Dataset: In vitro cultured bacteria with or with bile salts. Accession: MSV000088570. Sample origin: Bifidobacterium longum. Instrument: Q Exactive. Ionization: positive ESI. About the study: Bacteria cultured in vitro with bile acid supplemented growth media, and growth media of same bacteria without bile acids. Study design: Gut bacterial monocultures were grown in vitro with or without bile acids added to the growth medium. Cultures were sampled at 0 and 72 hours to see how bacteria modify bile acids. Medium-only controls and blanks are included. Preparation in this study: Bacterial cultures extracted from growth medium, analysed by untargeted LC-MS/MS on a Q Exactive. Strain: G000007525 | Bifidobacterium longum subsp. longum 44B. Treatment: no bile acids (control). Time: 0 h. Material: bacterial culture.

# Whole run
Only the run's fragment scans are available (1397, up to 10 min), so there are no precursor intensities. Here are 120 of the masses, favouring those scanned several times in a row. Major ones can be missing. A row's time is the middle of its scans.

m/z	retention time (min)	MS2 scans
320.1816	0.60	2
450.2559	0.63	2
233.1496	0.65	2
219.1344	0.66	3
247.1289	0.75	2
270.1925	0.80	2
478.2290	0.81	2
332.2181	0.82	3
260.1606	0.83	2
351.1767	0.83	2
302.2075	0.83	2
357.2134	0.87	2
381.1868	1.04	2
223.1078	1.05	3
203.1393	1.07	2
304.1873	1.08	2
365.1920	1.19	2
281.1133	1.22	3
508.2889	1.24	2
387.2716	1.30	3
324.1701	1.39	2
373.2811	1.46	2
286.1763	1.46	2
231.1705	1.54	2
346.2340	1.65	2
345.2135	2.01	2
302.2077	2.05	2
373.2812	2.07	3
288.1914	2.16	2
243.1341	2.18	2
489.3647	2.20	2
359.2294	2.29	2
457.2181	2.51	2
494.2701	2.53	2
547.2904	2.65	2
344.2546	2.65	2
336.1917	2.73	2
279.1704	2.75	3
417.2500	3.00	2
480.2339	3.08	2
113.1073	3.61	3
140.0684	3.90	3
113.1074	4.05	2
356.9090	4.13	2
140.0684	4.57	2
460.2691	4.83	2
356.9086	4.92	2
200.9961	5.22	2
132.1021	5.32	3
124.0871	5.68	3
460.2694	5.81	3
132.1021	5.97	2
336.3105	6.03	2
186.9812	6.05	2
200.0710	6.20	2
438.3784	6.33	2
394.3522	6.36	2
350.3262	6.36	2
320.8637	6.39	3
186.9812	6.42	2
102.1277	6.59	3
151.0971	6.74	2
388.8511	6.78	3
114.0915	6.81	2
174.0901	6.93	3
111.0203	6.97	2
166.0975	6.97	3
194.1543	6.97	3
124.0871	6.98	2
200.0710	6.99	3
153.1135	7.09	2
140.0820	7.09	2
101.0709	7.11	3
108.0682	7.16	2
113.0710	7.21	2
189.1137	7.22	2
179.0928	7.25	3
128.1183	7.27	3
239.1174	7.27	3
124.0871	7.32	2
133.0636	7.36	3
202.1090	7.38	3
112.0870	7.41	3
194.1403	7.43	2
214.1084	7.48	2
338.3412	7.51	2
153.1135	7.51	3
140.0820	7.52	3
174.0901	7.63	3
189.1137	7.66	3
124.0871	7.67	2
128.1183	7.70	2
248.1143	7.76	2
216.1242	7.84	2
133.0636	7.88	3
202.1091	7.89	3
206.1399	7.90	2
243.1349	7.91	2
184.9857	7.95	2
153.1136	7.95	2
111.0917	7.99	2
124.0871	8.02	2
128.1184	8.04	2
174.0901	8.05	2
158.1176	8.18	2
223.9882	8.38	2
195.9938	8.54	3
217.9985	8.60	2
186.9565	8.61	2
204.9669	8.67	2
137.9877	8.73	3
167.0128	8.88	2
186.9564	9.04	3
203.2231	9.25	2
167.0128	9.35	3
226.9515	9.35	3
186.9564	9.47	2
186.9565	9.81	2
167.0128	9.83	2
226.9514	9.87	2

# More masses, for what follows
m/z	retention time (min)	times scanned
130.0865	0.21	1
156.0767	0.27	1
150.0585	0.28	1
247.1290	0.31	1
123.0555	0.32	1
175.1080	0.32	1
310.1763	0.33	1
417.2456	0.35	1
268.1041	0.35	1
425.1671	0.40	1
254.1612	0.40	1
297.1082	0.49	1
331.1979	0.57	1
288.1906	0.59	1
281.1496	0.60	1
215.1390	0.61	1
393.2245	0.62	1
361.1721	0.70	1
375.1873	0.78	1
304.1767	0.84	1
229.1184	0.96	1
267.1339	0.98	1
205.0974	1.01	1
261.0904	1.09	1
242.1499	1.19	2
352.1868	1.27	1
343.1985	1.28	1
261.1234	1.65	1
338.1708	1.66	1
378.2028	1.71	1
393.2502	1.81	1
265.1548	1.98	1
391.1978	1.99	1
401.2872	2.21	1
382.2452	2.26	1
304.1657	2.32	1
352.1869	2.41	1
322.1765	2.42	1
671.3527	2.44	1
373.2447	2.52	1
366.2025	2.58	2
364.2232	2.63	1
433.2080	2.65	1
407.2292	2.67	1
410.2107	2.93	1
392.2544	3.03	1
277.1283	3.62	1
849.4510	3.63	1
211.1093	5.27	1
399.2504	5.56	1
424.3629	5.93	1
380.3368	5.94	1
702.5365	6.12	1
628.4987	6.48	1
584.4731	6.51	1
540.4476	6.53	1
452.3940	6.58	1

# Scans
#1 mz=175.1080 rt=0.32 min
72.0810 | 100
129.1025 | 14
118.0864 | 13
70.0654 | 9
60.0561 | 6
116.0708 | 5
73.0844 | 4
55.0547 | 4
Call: Likely Gly-Val, CC(C)C(NC(=O)CN)C(=O)O or a close isomer (C7H14N2O3, [M+H]+). (p = 0.80). Likely class: Carboxylic acids and derivatives.
Peak assignments:
129.1025 C6H13N2O+ (CH2O2 lost)
118.0864 C5H12NO2+ (C2H3NO lost)
116.0708 C5H10NO2+ (C2H5NO lost)
72.0810 C4H10N+
70.0654 C4H8N+
55.0547 C4H7+

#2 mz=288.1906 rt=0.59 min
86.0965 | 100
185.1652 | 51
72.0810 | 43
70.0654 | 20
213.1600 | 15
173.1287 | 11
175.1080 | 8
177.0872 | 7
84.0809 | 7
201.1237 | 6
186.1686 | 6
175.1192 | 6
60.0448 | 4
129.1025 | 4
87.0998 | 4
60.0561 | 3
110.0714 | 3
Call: Tentatively Ile-Val-Gly, CCC(C)C(N)C(=O)NC(C(=O)NCC(=O)O)C(C)C or a related isomer (C13H25N3O4, [M+H]+). (p = 0.51). Likely class: Polypeptides.
Peak assignments:
213.1600 C11H21N2O2+ (C2H5NO2 lost)
201.1237 C9H17N2O3+ (C4H9NO lost)
185.1652 C10H21N2O+
177.0872 C6H13N2O4+
175.1080 C7H15N2O3+
173.1287 C8H17N2O2+
86.0965 C5H12N+
84.0809 C5H10N+
72.0810 C4H10N+
70.0654 C4H8N+
60.0448 C2H6NO+
Candidates for C13H25N3O4 [M+H]+, with the chance of each:
0.43 Ile-Val-Gly, CCC(C)C(N)C(=O)NC(C(=O)NCC(=O)O)C(C)C
0.04 Val-Ile-Gly, CCC(C)C(NC(=O)C(N)C(C)C)C(=O)NCC(=O)O
0.53 other

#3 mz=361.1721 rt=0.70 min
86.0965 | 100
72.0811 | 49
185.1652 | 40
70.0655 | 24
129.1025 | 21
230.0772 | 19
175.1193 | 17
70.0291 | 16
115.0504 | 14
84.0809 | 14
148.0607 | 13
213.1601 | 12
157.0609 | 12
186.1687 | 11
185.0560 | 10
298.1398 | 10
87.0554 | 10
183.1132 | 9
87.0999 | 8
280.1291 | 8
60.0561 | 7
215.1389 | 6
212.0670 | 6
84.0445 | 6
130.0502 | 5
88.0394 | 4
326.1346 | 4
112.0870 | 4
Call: Tentatively Leu-Asn-Asp, CC(C)CC(N)C(=O)NC(CC(N)=O)C(=O)NC(CC(=O)O)C(=O)O or a related isomer (C14H24N4O7, [M+H]+). (p = 0.51).
Peak assignments:
326.1346 C14H20N3O6+ (H2O + NH3 lost)
298.1398 C13H20N3O5+ (CH5NO2 lost)
280.1291 C13H18N3O4+
230.0772 C8H12N3O5+
215.1389 C10H19N2O3+
213.1601 C11H21N2O2+
212.0670 C8H10N3O4+
185.1652 C10H21N2O+
185.0560 C7H9N2O4+
183.1132 C9H15N2O2+
175.1193 C6H15N4O2+
157.0609 C6H9N2O3+
148.0607 C5H10NO4+
130.0502 C5H8NO3+
129.1025 C6H13N2O+
115.0504 C4H7N2O2+
112.0870 C5H10N3+
88.0394 C3H6NO2+
87.0554 C3H7N2O+
86.0965 C5H12N+
84.0809 C5H10N+
84.0445 C4H6NO+
72.0811 C4H10N+
70.0655 C4H8N+
70.0291 C3H4NO+

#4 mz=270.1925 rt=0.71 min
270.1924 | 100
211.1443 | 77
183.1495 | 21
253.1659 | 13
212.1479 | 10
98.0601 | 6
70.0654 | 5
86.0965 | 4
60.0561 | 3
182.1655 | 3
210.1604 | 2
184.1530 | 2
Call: Tentatively cyclo(L-Leu-Arg), CC(C)CC1NC(=O)C(CCCNC(=N)N)NC1=O or a related isomer (C12H23N5O2, [M+H]+). (p = 0.51). Likely class: Carboxylic acids and derivatives.
Peak assignments:
270.1924 C12H24N5O2+ (precursor)
253.1659 C12H21N4O2+ (NH3 lost)
211.1443 C11H19N2O2+ (CH5N3 lost)
183.1495 C10H19N2O+ (C2H5N3O lost)
98.0601 C5H8NO+
86.0965 C5H12N+
70.0654 C4H8N+
Candidates for C12H23N5O2 [M+H]+, with the chance of each:
0.36 cyclo(L-Leu-Arg), CC(C)CC1NC(=O)C(CCCNC(=N)N)NC1=O
0.08 CCC(C)C1NC(=O)C(CCCNC(=N)N)NC1=O (in silico)
0.56 other

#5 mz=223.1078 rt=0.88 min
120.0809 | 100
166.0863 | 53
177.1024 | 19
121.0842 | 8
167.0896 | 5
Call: Glycyl-L-phenylalanine, C11H14N2O3, [M+H]+, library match (level 2). SMILES NCC(=O)NC(Cc1ccccc1)C(=O)O Isomers are not excluded. Compound class: Organic acids and derivatives / Carboxylic acids and derivatives.
Peak assignments:
177.1024 C10H13N2O+ (CH2O2 lost)
166.0863 C9H12NO2+ (C2H3NO lost)
120.0809 C8H10N+ phenylalanine immonium

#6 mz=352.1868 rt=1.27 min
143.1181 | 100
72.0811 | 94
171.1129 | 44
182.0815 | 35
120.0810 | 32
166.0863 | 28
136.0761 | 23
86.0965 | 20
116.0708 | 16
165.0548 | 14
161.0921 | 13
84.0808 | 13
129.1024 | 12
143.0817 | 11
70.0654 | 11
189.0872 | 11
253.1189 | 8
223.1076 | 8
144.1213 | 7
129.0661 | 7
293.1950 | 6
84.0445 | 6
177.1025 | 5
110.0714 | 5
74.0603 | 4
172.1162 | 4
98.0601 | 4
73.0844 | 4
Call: Tentatively Ala-Val-Tyr, CC(N)C(=O)NC(C(=O)NC(Cc1ccc(O)cc1)C(=O)O)C(C)C or a related isomer (C17H25N3O5, [M+H]+). (p = 0.50). Likely class: Polypeptides.
Peak assignments:
253.1189 C12H17N2O4+ (C5H9NO lost)
223.1076 C11H15N2O3+
189.0872 C7H13N2O4+
182.0815 C9H12NO3+
177.1025 C10H13N2O+
171.1129 C8H15N2O2+
166.0863 C9H12NO2+
165.0548 C9H9O3+
161.0921 C6H13N2O3+
143.1181 C7H15N2O+
143.0817 C6H11N2O2+
136.0761 C8H10NO+
129.1024 C6H13N2O+
129.0661 C5H9N2O2+
120.0810 C8H10N+
116.0708 C5H10NO2+
110.0714 C5H8N3+
86.0965 C5H12N+
84.0808 C5H10N+
84.0445 C4H6NO+
74.0603 C3H8NO+
72.0811 C4H10N+
70.0654 C4H8N+

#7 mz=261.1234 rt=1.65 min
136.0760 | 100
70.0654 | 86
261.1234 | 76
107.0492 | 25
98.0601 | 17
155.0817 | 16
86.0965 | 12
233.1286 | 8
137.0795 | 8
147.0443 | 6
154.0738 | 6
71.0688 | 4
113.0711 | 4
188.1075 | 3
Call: [M+H]+, C14H16N2O3, O=C1C(Cc2ccc(O)cc2)N=C(O)C2CCCN12, cyclo(tyrosyl-prolyl) [level 2]. Compound class: Organic acids and derivatives > Carboxylic acids and derivatives.
Peak assignments:
261.1234 C14H17N2O3+ (precursor)
233.1286 C13H17N2O2+ (CO lost)
188.1075 C12H14NO+ (C2H3NO2 lost)
155.0817 C7H11N2O2+
147.0443 C9H7O2+
136.0760 C8H10NO+ tyrosine immonium
113.0711 C5H9N2O+
107.0492 C7H7O+ hydroxybenzyl
98.0601 C5H8NO+
70.0654 C4H8N+ pyrrolinium (proline/pyrrolidine immonium)

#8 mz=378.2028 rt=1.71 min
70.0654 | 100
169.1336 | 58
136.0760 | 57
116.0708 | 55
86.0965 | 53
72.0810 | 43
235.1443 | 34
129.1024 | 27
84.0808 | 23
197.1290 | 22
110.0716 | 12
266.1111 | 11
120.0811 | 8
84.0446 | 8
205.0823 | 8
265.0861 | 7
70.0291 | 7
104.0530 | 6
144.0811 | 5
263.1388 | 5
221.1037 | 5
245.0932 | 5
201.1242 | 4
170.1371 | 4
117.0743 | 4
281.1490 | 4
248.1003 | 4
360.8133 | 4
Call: Tentatively Val-Tyr-Pro, CC(C)C(N)C(=O)NC(Cc1ccc(O)cc1)C(=O)N1CCCC1C(=O)O or a related isomer (C19H27N3O5, [M+H]+). (p = 0.52). Likely class: Carboxylic acids and derivatives.
Peak assignments:
281.1490 C14H21N2O4+ (C5H7NO lost)
263.1388 C14H19N2O3+
245.0932 C13H13N2O3+
235.1443 C13H19N2O2+
205.0823 C7H13N2O5+
201.1242 C9H17N2O3+
197.1290 C10H17N2O2+
169.1336 C9H17N2O+
144.0811 C10H10N+
136.0760 C8H10NO+
129.1024 C6H13N2O+
120.0811 C8H10N+
116.0708 C5H10NO2+
110.0716 C5H8N3+
86.0965 C5H12N+
84.0808 C5H10N+
84.0446 C4H6NO+
72.0810 C4H10N+
70.0654 C4H8N+
70.0291 C3H4NO+
Candidates for C19H27N3O5 [M+H]+, with the chance of each:
0.25 Val-Tyr-Pro, CC(C)C(N)C(=O)NC(Cc1ccc(O)cc1)C(=O)N1CCCC1C(=O)O
0.21 Tyr-Val-Pro, CC(C)C(NC(=O)C(N)Cc1ccc(O)cc1)C(=O)N1CCCC1C(=O)O
0.54 other

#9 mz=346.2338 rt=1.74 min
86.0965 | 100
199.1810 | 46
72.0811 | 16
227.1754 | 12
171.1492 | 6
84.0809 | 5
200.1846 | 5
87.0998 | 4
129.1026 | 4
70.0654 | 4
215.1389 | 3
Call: Tentatively Leu-Leu-Thr, CC(C)CC(N)C(=O)NC(CC(C)C)C(=O)NC(C(=O)O)C(C)O or a related isomer (C16H31N3O5, [M+H]+). (p = 0.51). Likely class: Polypeptides.
Peak assignments:
227.1754 C12H23N2O2+
199.1810 C11H23N2O+
171.1492 C9H19N2O+
129.1026 C6H13N2O+
86.0965 C5H12N+
84.0809 C5H10N+
72.0811 C4H10N+
70.0654 C4H8N+

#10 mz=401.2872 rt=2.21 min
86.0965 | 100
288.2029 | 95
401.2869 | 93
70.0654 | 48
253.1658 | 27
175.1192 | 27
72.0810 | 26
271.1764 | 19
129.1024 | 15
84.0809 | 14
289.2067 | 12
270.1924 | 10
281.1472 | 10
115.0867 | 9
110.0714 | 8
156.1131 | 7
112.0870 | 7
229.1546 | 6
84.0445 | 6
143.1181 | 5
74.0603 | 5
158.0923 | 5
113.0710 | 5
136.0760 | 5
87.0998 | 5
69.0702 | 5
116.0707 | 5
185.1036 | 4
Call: Tentatively Ile-Arg-Leu, CCC(C)C(N)C(=O)NC(CCCN=C(N)N)C(=O)NC(CC(C)C)C(=O)O or a related isomer (C18H36N6O4, [M+H]+). (p = 0.52). Likely class: Polypeptides.
Peak assignments:
401.2869 C18H37N6O4+ (precursor)
288.2029 C12H26N5O3+
271.1764 C12H23N4O3+
270.1924 C12H24N5O2+
253.1658 C12H21N4O2+
229.1546 C11H21N2O3+
185.1036 C7H13N4O2+
175.1192 C6H15N4O2+
158.0923 C6H12N3O2+
156.1131 C7H14N3O+
143.1181 C7H15N2O+
136.0760 C8H10NO+
129.1024 C6H13N2O+
116.0707 C5H10NO2+
115.0867 C5H11N2O+
113.0710 C5H9N2O+
112.0870 C5H10N3+
110.0714 C5H8N3+
86.0965 C5H12N+
84.0809 C5H10N+
84.0445 C4H6NO+
74.0603 C3H8NO+
72.0810 C4H10N+
70.0654 C4H8N+
69.0702 C5H9+

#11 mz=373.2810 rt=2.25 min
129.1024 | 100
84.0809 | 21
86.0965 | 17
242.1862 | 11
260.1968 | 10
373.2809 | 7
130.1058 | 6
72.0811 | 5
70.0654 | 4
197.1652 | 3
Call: Tentatively Lys-Ile-Leu, CCC(C)C(NC(=O)C(N)CCCCN)C(=O)NC(CC(C)C)C(=O)O or a related isomer (C18H36N4O4, [M+H]+). (p = 0.52). Likely class: Polypeptides.
Peak assignments:
373.2809 C18H37N4O4+ (precursor)
260.1968 C12H26N3O3+
242.1862 C12H24N3O2+
129.1024 C6H13N2O+
86.0965 C5H12N+
84.0809 C5H10N+
72.0811 C4H10N+
70.0654 C4H8N+

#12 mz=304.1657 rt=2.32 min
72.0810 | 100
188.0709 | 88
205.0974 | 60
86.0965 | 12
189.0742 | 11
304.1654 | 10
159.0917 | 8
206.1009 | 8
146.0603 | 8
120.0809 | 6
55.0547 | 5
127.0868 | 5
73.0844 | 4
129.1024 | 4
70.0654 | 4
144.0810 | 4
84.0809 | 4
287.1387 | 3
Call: Putatively Val-trp (C16H21N3O3, [M+H]+): CC(C)C(N)C(=O)NC(Cc1c[nH]c2ccccc12)C(=O)O A positional isomer or stereoisomer could give the same spectrum. (Carboxylic acids and derivatives).
Peak assignments:
304.1654 C16H22N3O3+ (precursor)
287.1387 C16H19N2O3+ (NH3 lost)
205.0974 C11H13N2O2+ (C5H9NO lost)
188.0709 C11H10NO2+
159.0917 C10H11N2+ tryptophan immonium
146.0603 C9H8NO+
144.0810 C10H10N+
129.1024 C6H13N2O+
127.0868 C6H11N2O+
120.0809 C8H10N+
86.0965 C5H12N+
84.0809 C5H10N+
72.0810 C4H10N+ valine immonium
70.0654 C4H8N+
55.0547 C4H7+

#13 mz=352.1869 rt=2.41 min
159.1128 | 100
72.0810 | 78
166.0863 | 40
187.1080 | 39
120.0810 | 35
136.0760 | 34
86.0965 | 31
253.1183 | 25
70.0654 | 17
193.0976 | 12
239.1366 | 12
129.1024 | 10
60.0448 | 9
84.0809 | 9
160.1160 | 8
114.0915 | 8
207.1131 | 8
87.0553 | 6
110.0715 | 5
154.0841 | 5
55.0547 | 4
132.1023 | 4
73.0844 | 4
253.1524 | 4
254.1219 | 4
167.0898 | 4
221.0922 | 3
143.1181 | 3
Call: Tentatively Val-Ser-Phe, CC(C)C(N)C(=O)NC(CO)C(=O)NC(Cc1ccccc1)C(=O)O or a related isomer (C17H25N3O5, [M+H]+). (p = 0.70). Likely class: Polypeptides.
Peak assignments:
253.1183 C12H17N2O4+ (C5H9NO lost)
207.1131 C11H15N2O2+
193.0976 C10H13N2O2+
187.1080 C8H15N2O3+
166.0863 C9H12NO2+
159.1128 C7H15N2O2+
136.0760 C8H10NO+
132.1023 C6H14NO2+
129.1024 C6H13N2O+
120.0810 C8H10N+
114.0915 C6H12NO+
110.0715 C5H8N3+
87.0553 C3H7N2O+
86.0965 C5H12N+
84.0809 C5H10N+
72.0810 C4H10N+
70.0654 C4H8N+
60.0448 C2H6NO+
55.0547 C4H7+

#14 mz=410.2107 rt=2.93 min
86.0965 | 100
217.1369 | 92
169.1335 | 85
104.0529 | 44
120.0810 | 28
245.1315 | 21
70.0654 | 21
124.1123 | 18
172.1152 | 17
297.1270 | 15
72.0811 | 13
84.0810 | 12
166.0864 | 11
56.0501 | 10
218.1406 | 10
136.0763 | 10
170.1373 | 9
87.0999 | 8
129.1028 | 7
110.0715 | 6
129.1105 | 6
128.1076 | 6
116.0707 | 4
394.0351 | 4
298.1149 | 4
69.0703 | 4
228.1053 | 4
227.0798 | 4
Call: Tentatively Ile-Met-Phe, CCC(C)C(N)C(=O)NC(CCSC)C(=O)NC(Cc1ccccc1)C(=O)O or a related isomer (C20H31N3O4S, [M+H]+). (p = 0.52). Likely class: Polypeptides.
Peak assignments:
297.1270 C14H21N2O3S+
245.1315 C11H21N2O2S+
217.1369 C10H21N2OS+
172.1152 C9H18NS+
169.1335 C9H17N2O+
166.0864 C9H12NO2+
136.0763 C8H10NO+
129.1028 C6H13N2O+
128.1076 C7H14NO+
124.1123 C8H14N+
120.0810 C8H10N+
116.0707 C5H10NO2+
110.0715 C5H8N3+
104.0529 C4H10NS+
86.0965 C5H12N+
84.0810 C5H10N+
72.0811 C4H10N+
70.0654 C4H8N+
69.0703 C5H9+
56.0501 C3H6N+
Candidates for C20H31N3O4S [M+H]+, with the chance of each:
0.13 Ile-Met-Phe, CCC(C)C(N)C(=O)NC(CCSC)C(=O)NC(Cc1ccccc1)C(=O)O
0.07 Leu-Met-Phe, CSCCC(NC(=O)C(N)CC(C)C)C(=O)NC(Cc1ccccc1)C(=O)O
0.80 other

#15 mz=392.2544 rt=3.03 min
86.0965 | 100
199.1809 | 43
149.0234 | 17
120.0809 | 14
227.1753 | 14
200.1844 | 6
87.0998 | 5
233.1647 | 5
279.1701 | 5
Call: Tentatively Leu-Leu-Phe, CC(C)CC(N)C(=O)NC(CC(C)C)C(=O)NC(Cc1ccccc1)C(=O)O or a related isomer (C21H33N3O4, [M+H]+). (p = 0.52). Likely class: Polypeptides.
Peak assignments:
279.1701 C15H23N2O3+
233.1647 C14H21N2O+
227.1753 C12H23N2O2+
199.1809 C11H23N2O+
149.0234 C8H5O3+
120.0809 C8H10N+
86.0965 C5H12N+
Candidates for C21H33N3O4 [M+H]+, with the chance of each:
0.23 Leu-Leu-Phe, CC(C)CC(N)C(=O)NC(CC(C)C)C(=O)NC(Cc1ccccc1)C(=O)O
0.10 Leu-Ile-Phe, CCC(C)C(NC(=O)C(N)CC(C)C)C(=O)NC(Cc1ccccc1)C(=O)O
0.06 Ile-Leu-Phe, CCC(C)C(N)C(=O)NC(CC(C)C)C(=O)NC(Cc1ccccc1)C(=O)O
0.06 Ile-Ile-Phe, CCC(C)C(N)C(=O)NC(C(=O)NC(Cc1ccccc1)C(=O)O)C(C)CC
0.55 other

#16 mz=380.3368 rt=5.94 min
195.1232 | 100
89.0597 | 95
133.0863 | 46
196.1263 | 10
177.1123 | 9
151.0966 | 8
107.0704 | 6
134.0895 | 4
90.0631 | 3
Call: Tentatively 3,6,9,12-Tetraoxatetracosan-1-ol, CCCCCCCCCCCCOCCOCCOCCOCCO or a related isomer (C20H42O5, [M+NH4]+). (p = 0.69). Likely class: Organooxygen compounds.
Peak assignments:
195.1232 C8H19O5+
151.0966 C6H15O4+
107.0704 C4H11O3+

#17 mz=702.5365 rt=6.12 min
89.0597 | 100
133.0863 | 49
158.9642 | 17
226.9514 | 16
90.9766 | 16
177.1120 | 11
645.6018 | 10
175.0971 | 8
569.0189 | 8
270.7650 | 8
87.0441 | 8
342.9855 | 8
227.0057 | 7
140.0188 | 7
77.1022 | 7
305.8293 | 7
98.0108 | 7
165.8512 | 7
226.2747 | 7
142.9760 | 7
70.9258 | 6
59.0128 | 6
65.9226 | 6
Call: Tentatively CCCCCCCCCCCCCOCCOCCOCCOCCOCCOCCOCCOCCOCCOCCOCCO or a related isomer (C35H72O12, [M+NH4]+). (p = 0.56). Likely class: Organooxygen compounds.
Peak assignments:
177.1120 C8H17O4+
175.0971 C8H15O4+
133.0863 C6H13O3+
89.0597 C4H9O2+
87.0441 C4H7O2+
59.0128 C2H3O2+

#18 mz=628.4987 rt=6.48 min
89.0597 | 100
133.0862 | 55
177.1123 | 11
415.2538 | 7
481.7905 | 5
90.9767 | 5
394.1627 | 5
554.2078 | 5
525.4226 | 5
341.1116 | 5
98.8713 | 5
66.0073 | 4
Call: Tentatively CCCCCCCCCCCCCCOCCOCCOCCOCCOCCOCCOCCOCCOCCO or a related isomer (C32H66O10, [M+NH4]+). (p = 0.64). Likely class: Organooxygen compounds.
Peak assignments:
415.2538 C18H39O10+
177.1123 C8H17O4+
133.0862 C6H13O3+
89.0597 C4H9O2+

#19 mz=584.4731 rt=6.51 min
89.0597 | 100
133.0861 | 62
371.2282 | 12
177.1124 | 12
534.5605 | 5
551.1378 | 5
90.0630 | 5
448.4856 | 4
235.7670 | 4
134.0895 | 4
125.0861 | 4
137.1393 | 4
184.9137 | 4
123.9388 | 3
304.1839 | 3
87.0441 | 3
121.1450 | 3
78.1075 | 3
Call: Tentatively CCCCCCCCCCCCCCOCCOCCOCCOCCOCCOCCOCCOCCO or a related isomer (C30H62O9, [M+NH4]+). (p = 0.58). Likely class: Organooxygen compounds.
Peak assignments:
371.2282 C16H35O9+
177.1124 C8H17O4+
133.0861 C6H13O3+
89.0597 C4H9O2+

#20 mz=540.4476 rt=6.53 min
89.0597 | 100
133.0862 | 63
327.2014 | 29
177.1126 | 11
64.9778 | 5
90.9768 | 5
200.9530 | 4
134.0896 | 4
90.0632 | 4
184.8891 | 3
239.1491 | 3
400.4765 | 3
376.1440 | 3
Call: Tentatively CCCCCCCCCCCCCCOCCOCCOCCOCCOCCOCCOCCO or a related isomer (C28H58O8, [M+NH4]+). (p = 0.59). Likely class: Organooxygen compounds.
Peak assignments:
327.2014 C14H31O8+

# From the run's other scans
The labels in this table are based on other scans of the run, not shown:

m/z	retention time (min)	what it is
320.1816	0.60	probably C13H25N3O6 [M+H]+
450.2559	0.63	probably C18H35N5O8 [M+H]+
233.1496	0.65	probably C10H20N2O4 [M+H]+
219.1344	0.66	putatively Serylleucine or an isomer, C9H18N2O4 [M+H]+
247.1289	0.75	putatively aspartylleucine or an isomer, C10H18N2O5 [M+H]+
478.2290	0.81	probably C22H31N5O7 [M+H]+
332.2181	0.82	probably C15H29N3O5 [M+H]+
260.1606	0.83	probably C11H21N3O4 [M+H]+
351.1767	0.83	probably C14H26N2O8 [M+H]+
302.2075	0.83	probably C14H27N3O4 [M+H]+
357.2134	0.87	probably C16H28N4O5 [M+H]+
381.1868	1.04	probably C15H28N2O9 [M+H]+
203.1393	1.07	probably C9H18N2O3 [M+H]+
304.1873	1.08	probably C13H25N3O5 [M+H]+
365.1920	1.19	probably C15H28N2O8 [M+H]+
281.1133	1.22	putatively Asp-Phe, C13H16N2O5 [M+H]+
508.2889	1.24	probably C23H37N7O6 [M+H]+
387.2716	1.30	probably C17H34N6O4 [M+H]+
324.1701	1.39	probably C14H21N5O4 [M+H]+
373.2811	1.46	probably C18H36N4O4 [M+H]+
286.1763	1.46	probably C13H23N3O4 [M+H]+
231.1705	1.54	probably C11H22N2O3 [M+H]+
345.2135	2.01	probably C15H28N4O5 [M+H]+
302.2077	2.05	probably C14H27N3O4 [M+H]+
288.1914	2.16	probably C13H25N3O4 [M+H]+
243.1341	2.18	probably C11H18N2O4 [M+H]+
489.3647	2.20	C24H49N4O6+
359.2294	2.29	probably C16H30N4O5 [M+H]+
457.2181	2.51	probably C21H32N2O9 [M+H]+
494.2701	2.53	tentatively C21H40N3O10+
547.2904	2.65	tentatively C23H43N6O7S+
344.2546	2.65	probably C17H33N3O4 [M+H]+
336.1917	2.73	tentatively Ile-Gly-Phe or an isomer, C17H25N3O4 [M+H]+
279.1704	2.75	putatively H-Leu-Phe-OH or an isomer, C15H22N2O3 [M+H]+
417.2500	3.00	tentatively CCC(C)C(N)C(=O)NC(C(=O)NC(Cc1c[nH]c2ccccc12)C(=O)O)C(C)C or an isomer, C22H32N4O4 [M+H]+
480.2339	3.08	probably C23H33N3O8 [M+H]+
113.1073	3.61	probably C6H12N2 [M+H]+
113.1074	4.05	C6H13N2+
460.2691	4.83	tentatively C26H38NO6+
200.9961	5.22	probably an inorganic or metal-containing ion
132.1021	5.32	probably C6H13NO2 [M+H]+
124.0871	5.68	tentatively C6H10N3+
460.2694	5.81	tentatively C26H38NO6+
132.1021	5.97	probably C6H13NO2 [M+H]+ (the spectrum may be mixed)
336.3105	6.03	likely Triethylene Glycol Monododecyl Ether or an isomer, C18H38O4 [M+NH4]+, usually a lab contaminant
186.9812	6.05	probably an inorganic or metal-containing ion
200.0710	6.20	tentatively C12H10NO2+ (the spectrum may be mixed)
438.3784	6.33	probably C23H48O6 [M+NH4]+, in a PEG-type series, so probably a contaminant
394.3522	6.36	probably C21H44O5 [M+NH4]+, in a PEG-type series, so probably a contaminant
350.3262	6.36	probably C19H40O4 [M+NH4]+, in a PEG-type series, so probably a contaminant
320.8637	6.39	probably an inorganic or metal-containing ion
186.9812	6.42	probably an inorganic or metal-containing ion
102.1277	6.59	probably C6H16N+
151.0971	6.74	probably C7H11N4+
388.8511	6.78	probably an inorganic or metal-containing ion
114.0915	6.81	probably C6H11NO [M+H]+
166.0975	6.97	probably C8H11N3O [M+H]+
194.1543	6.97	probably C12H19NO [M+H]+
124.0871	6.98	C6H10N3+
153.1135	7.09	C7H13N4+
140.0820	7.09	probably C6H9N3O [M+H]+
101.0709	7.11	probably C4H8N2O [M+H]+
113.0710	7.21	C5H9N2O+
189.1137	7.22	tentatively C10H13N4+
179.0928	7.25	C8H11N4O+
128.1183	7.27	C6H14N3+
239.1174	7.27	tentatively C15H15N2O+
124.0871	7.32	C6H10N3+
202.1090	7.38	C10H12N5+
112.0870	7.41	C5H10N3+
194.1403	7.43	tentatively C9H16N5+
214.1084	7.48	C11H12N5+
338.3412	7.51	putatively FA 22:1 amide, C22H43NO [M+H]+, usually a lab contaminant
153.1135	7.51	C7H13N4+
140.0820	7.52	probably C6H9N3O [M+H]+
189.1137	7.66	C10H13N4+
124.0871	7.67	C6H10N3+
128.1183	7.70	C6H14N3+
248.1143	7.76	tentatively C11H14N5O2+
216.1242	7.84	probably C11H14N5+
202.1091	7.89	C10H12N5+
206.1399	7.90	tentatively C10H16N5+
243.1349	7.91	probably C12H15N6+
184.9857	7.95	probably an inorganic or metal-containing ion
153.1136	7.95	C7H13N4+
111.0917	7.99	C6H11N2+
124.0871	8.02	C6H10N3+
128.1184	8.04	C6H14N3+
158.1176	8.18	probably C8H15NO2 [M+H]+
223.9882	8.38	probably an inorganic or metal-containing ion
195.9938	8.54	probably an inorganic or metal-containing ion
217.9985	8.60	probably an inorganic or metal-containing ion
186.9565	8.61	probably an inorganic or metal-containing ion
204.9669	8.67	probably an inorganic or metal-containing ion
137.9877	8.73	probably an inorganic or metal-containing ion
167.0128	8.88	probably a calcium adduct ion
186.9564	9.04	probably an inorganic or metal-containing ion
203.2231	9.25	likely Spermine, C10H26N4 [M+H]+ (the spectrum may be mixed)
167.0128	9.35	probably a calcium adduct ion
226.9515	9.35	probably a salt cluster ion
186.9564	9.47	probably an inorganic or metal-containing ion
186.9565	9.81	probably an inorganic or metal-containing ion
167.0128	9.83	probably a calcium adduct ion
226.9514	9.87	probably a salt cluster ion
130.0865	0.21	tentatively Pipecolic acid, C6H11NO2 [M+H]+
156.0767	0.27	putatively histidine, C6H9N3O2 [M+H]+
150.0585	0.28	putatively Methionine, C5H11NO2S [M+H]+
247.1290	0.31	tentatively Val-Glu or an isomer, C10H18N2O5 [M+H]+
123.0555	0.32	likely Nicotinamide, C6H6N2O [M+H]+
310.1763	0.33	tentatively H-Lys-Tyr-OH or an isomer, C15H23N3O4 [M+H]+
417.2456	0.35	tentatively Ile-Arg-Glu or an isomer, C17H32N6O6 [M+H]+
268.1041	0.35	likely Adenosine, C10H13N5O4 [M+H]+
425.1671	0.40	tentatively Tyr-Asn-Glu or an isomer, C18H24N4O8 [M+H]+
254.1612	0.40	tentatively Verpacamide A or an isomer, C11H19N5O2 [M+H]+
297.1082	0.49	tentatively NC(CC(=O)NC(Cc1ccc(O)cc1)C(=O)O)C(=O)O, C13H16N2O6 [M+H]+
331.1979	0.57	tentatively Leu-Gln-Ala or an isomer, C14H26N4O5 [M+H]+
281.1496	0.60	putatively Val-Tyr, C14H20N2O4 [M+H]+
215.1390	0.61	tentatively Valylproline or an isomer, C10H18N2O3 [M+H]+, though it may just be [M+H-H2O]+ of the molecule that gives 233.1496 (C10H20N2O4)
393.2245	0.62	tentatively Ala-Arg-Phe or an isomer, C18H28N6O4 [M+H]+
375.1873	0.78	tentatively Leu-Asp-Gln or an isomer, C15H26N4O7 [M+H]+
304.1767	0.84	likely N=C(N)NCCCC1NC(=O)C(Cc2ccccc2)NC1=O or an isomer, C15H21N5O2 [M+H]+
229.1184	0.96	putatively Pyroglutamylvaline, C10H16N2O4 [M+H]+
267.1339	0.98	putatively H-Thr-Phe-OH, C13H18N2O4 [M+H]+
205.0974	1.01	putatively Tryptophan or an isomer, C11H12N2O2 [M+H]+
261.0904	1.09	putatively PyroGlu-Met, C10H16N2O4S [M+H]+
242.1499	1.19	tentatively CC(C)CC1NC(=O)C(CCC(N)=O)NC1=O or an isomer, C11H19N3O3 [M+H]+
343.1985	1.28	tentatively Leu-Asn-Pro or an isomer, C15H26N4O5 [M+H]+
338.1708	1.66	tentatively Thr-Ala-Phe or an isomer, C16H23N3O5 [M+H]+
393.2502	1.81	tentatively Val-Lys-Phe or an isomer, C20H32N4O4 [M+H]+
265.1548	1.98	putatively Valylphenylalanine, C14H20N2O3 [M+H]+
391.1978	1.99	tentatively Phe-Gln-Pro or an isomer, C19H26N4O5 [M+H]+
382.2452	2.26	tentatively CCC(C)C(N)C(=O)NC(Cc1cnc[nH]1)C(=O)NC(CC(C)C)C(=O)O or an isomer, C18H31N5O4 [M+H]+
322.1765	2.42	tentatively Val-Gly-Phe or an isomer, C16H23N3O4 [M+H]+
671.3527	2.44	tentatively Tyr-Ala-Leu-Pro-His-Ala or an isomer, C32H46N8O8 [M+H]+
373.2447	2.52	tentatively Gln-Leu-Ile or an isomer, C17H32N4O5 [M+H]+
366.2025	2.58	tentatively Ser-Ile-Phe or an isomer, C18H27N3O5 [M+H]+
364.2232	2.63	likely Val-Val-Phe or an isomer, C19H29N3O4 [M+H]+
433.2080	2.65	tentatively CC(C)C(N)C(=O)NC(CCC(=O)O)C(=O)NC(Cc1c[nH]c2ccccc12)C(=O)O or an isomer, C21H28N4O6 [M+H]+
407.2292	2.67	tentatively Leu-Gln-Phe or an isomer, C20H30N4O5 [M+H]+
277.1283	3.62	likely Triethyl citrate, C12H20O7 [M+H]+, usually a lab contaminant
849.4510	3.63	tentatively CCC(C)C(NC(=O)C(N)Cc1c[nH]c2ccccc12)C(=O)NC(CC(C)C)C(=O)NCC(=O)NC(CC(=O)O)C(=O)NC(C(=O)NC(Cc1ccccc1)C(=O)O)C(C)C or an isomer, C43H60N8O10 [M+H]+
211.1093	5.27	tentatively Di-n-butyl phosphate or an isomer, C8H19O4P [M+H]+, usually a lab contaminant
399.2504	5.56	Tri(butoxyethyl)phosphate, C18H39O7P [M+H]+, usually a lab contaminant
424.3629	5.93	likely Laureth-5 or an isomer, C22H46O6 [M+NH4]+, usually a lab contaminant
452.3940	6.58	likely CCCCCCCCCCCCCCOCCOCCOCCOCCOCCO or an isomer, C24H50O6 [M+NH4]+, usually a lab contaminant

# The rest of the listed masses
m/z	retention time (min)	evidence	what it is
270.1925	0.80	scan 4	tentatively cyclo(L-Leu-Arg) or an isomer, C12H23N5O2 [M+H]+
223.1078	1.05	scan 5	putatively Glycyl-L-phenylalanine, C11H14N2O3 [M+H]+
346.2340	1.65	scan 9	tentatively Leu-Leu-Thr or an isomer, C16H31N3O5 [M+H]+
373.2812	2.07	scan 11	tentatively Lys-Ile-Leu or an isomer, C18H36N4O4 [M+H]+
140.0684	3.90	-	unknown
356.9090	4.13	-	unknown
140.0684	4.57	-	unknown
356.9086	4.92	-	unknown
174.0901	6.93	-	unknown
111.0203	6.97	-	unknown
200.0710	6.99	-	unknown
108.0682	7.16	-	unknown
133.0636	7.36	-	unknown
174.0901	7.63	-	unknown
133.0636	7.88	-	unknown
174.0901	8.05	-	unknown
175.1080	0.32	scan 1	likely Gly-Val or an isomer, C7H14N2O3 [M+H]+
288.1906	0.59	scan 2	tentatively Ile-Val-Gly or an isomer, C13H25N3O4 [M+H]+
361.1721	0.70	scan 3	tentatively Leu-Asn-Asp or an isomer, C14H24N4O7 [M+H]+
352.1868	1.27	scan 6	tentatively Ala-Val-Tyr or an isomer, C17H25N3O5 [M+H]+
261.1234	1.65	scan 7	putatively cyclo(tyrosyl-prolyl), C14H16N2O3 [M+H]+
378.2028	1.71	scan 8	tentatively Val-Tyr-Pro or an isomer, C19H27N3O5 [M+H]+
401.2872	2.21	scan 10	tentatively Ile-Arg-Leu or an isomer, C18H36N6O4 [M+H]+
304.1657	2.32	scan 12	putatively Val-trp, C16H21N3O3 [M+H]+
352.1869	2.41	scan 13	tentatively Val-Ser-Phe or an isomer, C17H25N3O5 [M+H]+
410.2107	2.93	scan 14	tentatively Ile-Met-Phe or an isomer, C20H31N3O4S [M+H]+
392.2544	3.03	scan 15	tentatively Leu-Leu-Phe or an isomer, C21H33N3O4 [M+H]+
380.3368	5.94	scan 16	tentatively 3,6,9,12-Tetraoxatetracosan-1-ol or an isomer, C20H42O5 [M+NH4]+, usually a lab contaminant
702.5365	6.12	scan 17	tentatively CCCCCCCCCCCCCOCCOCCOCCOCCOCCOCCOCCOCCOCCOCCOCCO or an isomer, C35H72O12 [M+NH4]+, usually a lab contaminant
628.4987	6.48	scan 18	tentatively CCCCCCCCCCCCCCOCCOCCOCCOCCOCCOCCOCCOCCOCCO or an isomer, C32H66O10 [M+NH4]+, usually a lab contaminant
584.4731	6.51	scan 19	tentatively CCCCCCCCCCCCCCOCCOCCOCCOCCOCCOCCOCCOCCO or an isomer, C30H62O9 [M+NH4]+, usually a lab contaminant
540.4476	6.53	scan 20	tentatively CCCCCCCCCCCCCCOCCOCCOCCOCCOCCOCCOCCO or an isomer, C28H58O8 [M+NH4]+, usually a lab contaminant

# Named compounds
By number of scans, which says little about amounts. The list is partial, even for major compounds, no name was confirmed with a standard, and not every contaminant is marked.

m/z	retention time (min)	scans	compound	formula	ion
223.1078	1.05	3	putatively Glycyl-L-phenylalanine	C11H14N2O3	[M+H]+
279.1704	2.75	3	putatively H-Leu-Phe-OH or an isomer	C15H22N2O3	[M+H]+
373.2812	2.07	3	tentatively Lys-Ile-Leu or an isomer	C18H36N4O4	[M+H]+
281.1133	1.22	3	putatively Asp-Phe	C13H16N2O5	[M+H]+
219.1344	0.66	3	putatively Serylleucine or an isomer	C9H18N2O4	[M+H]+
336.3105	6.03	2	likely Triethylene Glycol Monododecyl Ether or an isomer, usually a lab contaminant	C18H38O4	[M+NH4]+
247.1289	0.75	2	putatively aspartylleucine or an isomer	C10H18N2O5	[M+H]+
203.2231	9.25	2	likely Spermine (the spectrum may be mixed)	C10H26N4	[M+H]+
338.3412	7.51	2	putatively FA 22:1 amide, usually a lab contaminant	C22H43NO	[M+H]+
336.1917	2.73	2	tentatively Ile-Gly-Phe or an isomer	C17H25N3O4	[M+H]+
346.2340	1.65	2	tentatively Leu-Leu-Thr or an isomer	C16H31N3O5	[M+H]+
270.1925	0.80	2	tentatively cyclo(L-Leu-Arg) or an isomer	C12H23N5O2	[M+H]+
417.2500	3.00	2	tentatively CCC(C)C(N)C(=O)NC(C(=O)NC(Cc1c[nH]c2ccccc12)C(=O)O)C(C)C or an isomer	C22H32N4O4	[M+H]+
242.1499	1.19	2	tentatively CC(C)CC1NC(=O)C(CCC(N)=O)NC1=O or an isomer	C11H19N3O3	[M+H]+
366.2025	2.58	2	tentatively Ser-Ile-Phe or an isomer	C18H27N3O5	[M+H]+
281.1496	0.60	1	putatively Val-Tyr	C14H20N2O4	[M+H]+
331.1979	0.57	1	tentatively Leu-Gln-Ala or an isomer	C14H26N4O5	[M+H]+
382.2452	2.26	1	tentatively CCC(C)C(N)C(=O)NC(Cc1cnc[nH]1)C(=O)NC(CC(C)C)C(=O)O or an isomer	C18H31N5O4	[M+H]+
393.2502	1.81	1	tentatively Val-Lys-Phe or an isomer	C20H32N4O4	[M+H]+
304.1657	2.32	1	putatively Val-trp	C16H21N3O3	[M+H]+
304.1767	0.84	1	likely N=C(N)NCCCC1NC(=O)C(Cc2ccccc2)NC1=O or an isomer	C15H21N5O2	[M+H]+
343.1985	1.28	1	tentatively Leu-Asn-Pro or an isomer	C15H26N4O5	[M+H]+
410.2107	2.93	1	tentatively Ile-Met-Phe or an isomer	C20H31N3O4S	[M+H]+
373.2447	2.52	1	tentatively Gln-Leu-Ile or an isomer	C17H32N4O5	[M+H]+
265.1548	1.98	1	putatively Valylphenylalanine	C14H20N2O3	[M+H]+
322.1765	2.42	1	tentatively Val-Gly-Phe or an isomer	C16H23N3O4	[M+H]+
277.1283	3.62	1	likely Triethyl citrate, usually a lab contaminant	C12H20O7	[M+H]+
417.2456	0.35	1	tentatively Ile-Arg-Glu or an isomer	C17H32N6O6	[M+H]+
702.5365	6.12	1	tentatively CCCCCCCCCCCCCOCCOCCOCCOCCOCCOCCOCCOCCOCCOCCOCCO or an isomer, usually a lab contaminant	C35H72O12	[M+NH4]+
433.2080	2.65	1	tentatively CC(C)C(N)C(=O)NC(CCC(=O)O)C(=O)NC(Cc1c[nH]c2ccccc12)C(=O)O or an isomer	C21H28N4O6	[M+H]+
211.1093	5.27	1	tentatively Di-n-butyl phosphate or an isomer, usually a lab contaminant	C8H19O4P	[M+H]+
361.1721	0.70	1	tentatively Leu-Asn-Asp or an isomer	C14H24N4O7	[M+H]+
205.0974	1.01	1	putatively Tryptophan or an isomer	C11H12N2O2	[M+H]+
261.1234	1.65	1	putatively cyclo(tyrosyl-prolyl)	C14H16N2O3	[M+H]+
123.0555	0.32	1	likely Nicotinamide	C6H6N2O	[M+H]+
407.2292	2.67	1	tentatively Leu-Gln-Phe or an isomer	C20H30N4O5	[M+H]+
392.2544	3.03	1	tentatively Leu-Leu-Phe or an isomer	C21H33N3O4	[M+H]+
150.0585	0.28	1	putatively Methionine	C5H11NO2S	[M+H]+
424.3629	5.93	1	likely Laureth-5 or an isomer, usually a lab contaminant	C22H46O6	[M+NH4]+
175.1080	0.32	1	likely Gly-Val or an isomer	C7H14N2O3	[M+H]+
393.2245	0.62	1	tentatively Ala-Arg-Phe or an isomer	C18H28N6O4	[M+H]+
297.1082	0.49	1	tentatively NC(CC(=O)NC(Cc1ccc(O)cc1)C(=O)O)C(=O)O	C13H16N2O6	[M+H]+
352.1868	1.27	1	tentatively Ala-Val-Tyr or an isomer	C17H25N3O5	[M+H]+
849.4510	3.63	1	tentatively CCC(C)C(NC(=O)C(N)Cc1c[nH]c2ccccc12)C(=O)NC(CC(C)C)C(=O)NCC(=O)NC(CC(=O)O)C(=O)NC(C(=O)NC(Cc1ccccc1)C(=O)O)C(C)C or an isomer	C43H60N8O10	[M+H]+
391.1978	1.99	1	tentatively Phe-Gln-Pro or an isomer	C19H26N4O5	[M+H]+
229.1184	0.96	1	putatively Pyroglutamylvaline	C10H16N2O4	[M+H]+
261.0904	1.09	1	putatively PyroGlu-Met	C10H16N2O4S	[M+H]+
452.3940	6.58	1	likely CCCCCCCCCCCCCCOCCOCCOCCOCCOCCO or an isomer, usually a lab contaminant	C24H50O6	[M+NH4]+
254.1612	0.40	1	tentatively Verpacamide A or an isomer	C11H19N5O2	[M+H]+
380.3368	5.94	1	tentatively 3,6,9,12-Tetraoxatetracosan-1-ol or an isomer, usually a lab contaminant	C20H42O5	[M+NH4]+
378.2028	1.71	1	tentatively Val-Tyr-Pro or an isomer	C19H27N3O5	[M+H]+
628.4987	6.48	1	tentatively CCCCCCCCCCCCCCOCCOCCOCCOCCOCCOCCOCCOCCOCCO or an isomer, usually a lab contaminant	C32H66O10	[M+NH4]+
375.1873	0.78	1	tentatively Leu-Asp-Gln or an isomer	C15H26N4O7	[M+H]+
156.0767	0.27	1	putatively histidine	C6H9N3O2	[M+H]+
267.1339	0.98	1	putatively H-Thr-Phe-OH	C13H18N2O4	[M+H]+
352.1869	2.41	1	tentatively Val-Ser-Phe or an isomer	C17H25N3O5	[M+H]+
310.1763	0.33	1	tentatively H-Lys-Tyr-OH or an isomer	C15H23N3O4	[M+H]+
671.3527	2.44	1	tentatively Tyr-Ala-Leu-Pro-His-Ala or an isomer	C32H46N8O8	[M+H]+
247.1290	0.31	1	tentatively Val-Glu or an isomer	C10H18N2O5	[M+H]+
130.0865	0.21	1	tentatively Pipecolic acid	C6H11NO2	[M+H]+
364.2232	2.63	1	likely Val-Val-Phe or an isomer	C19H29N3O4	[M+H]+
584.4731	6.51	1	tentatively CCCCCCCCCCCCCCOCCOCCOCCOCCOCCOCCOCCOCCO or an isomer, usually a lab contaminant	C30H62O9	[M+NH4]+
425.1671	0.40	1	tentatively Tyr-Asn-Glu or an isomer	C18H24N4O8	[M+H]+
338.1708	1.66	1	tentatively Thr-Ala-Phe or an isomer	C16H23N3O5	[M+H]+
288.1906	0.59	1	tentatively Ile-Val-Gly or an isomer	C13H25N3O4	[M+H]+
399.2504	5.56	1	Tri(butoxyethyl)phosphate, usually a lab contaminant	C18H39O7P	[M+H]+
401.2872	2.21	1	tentatively Ile-Arg-Leu or an isomer	C18H36N6O4	[M+H]+
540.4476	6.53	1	tentatively CCCCCCCCCCCCCCOCCOCCOCCOCCOCCOCCOCCO or an isomer, usually a lab contaminant	C28H58O8	[M+NH4]+
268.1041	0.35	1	likely Adenosine	C10H13N5O4	[M+H]+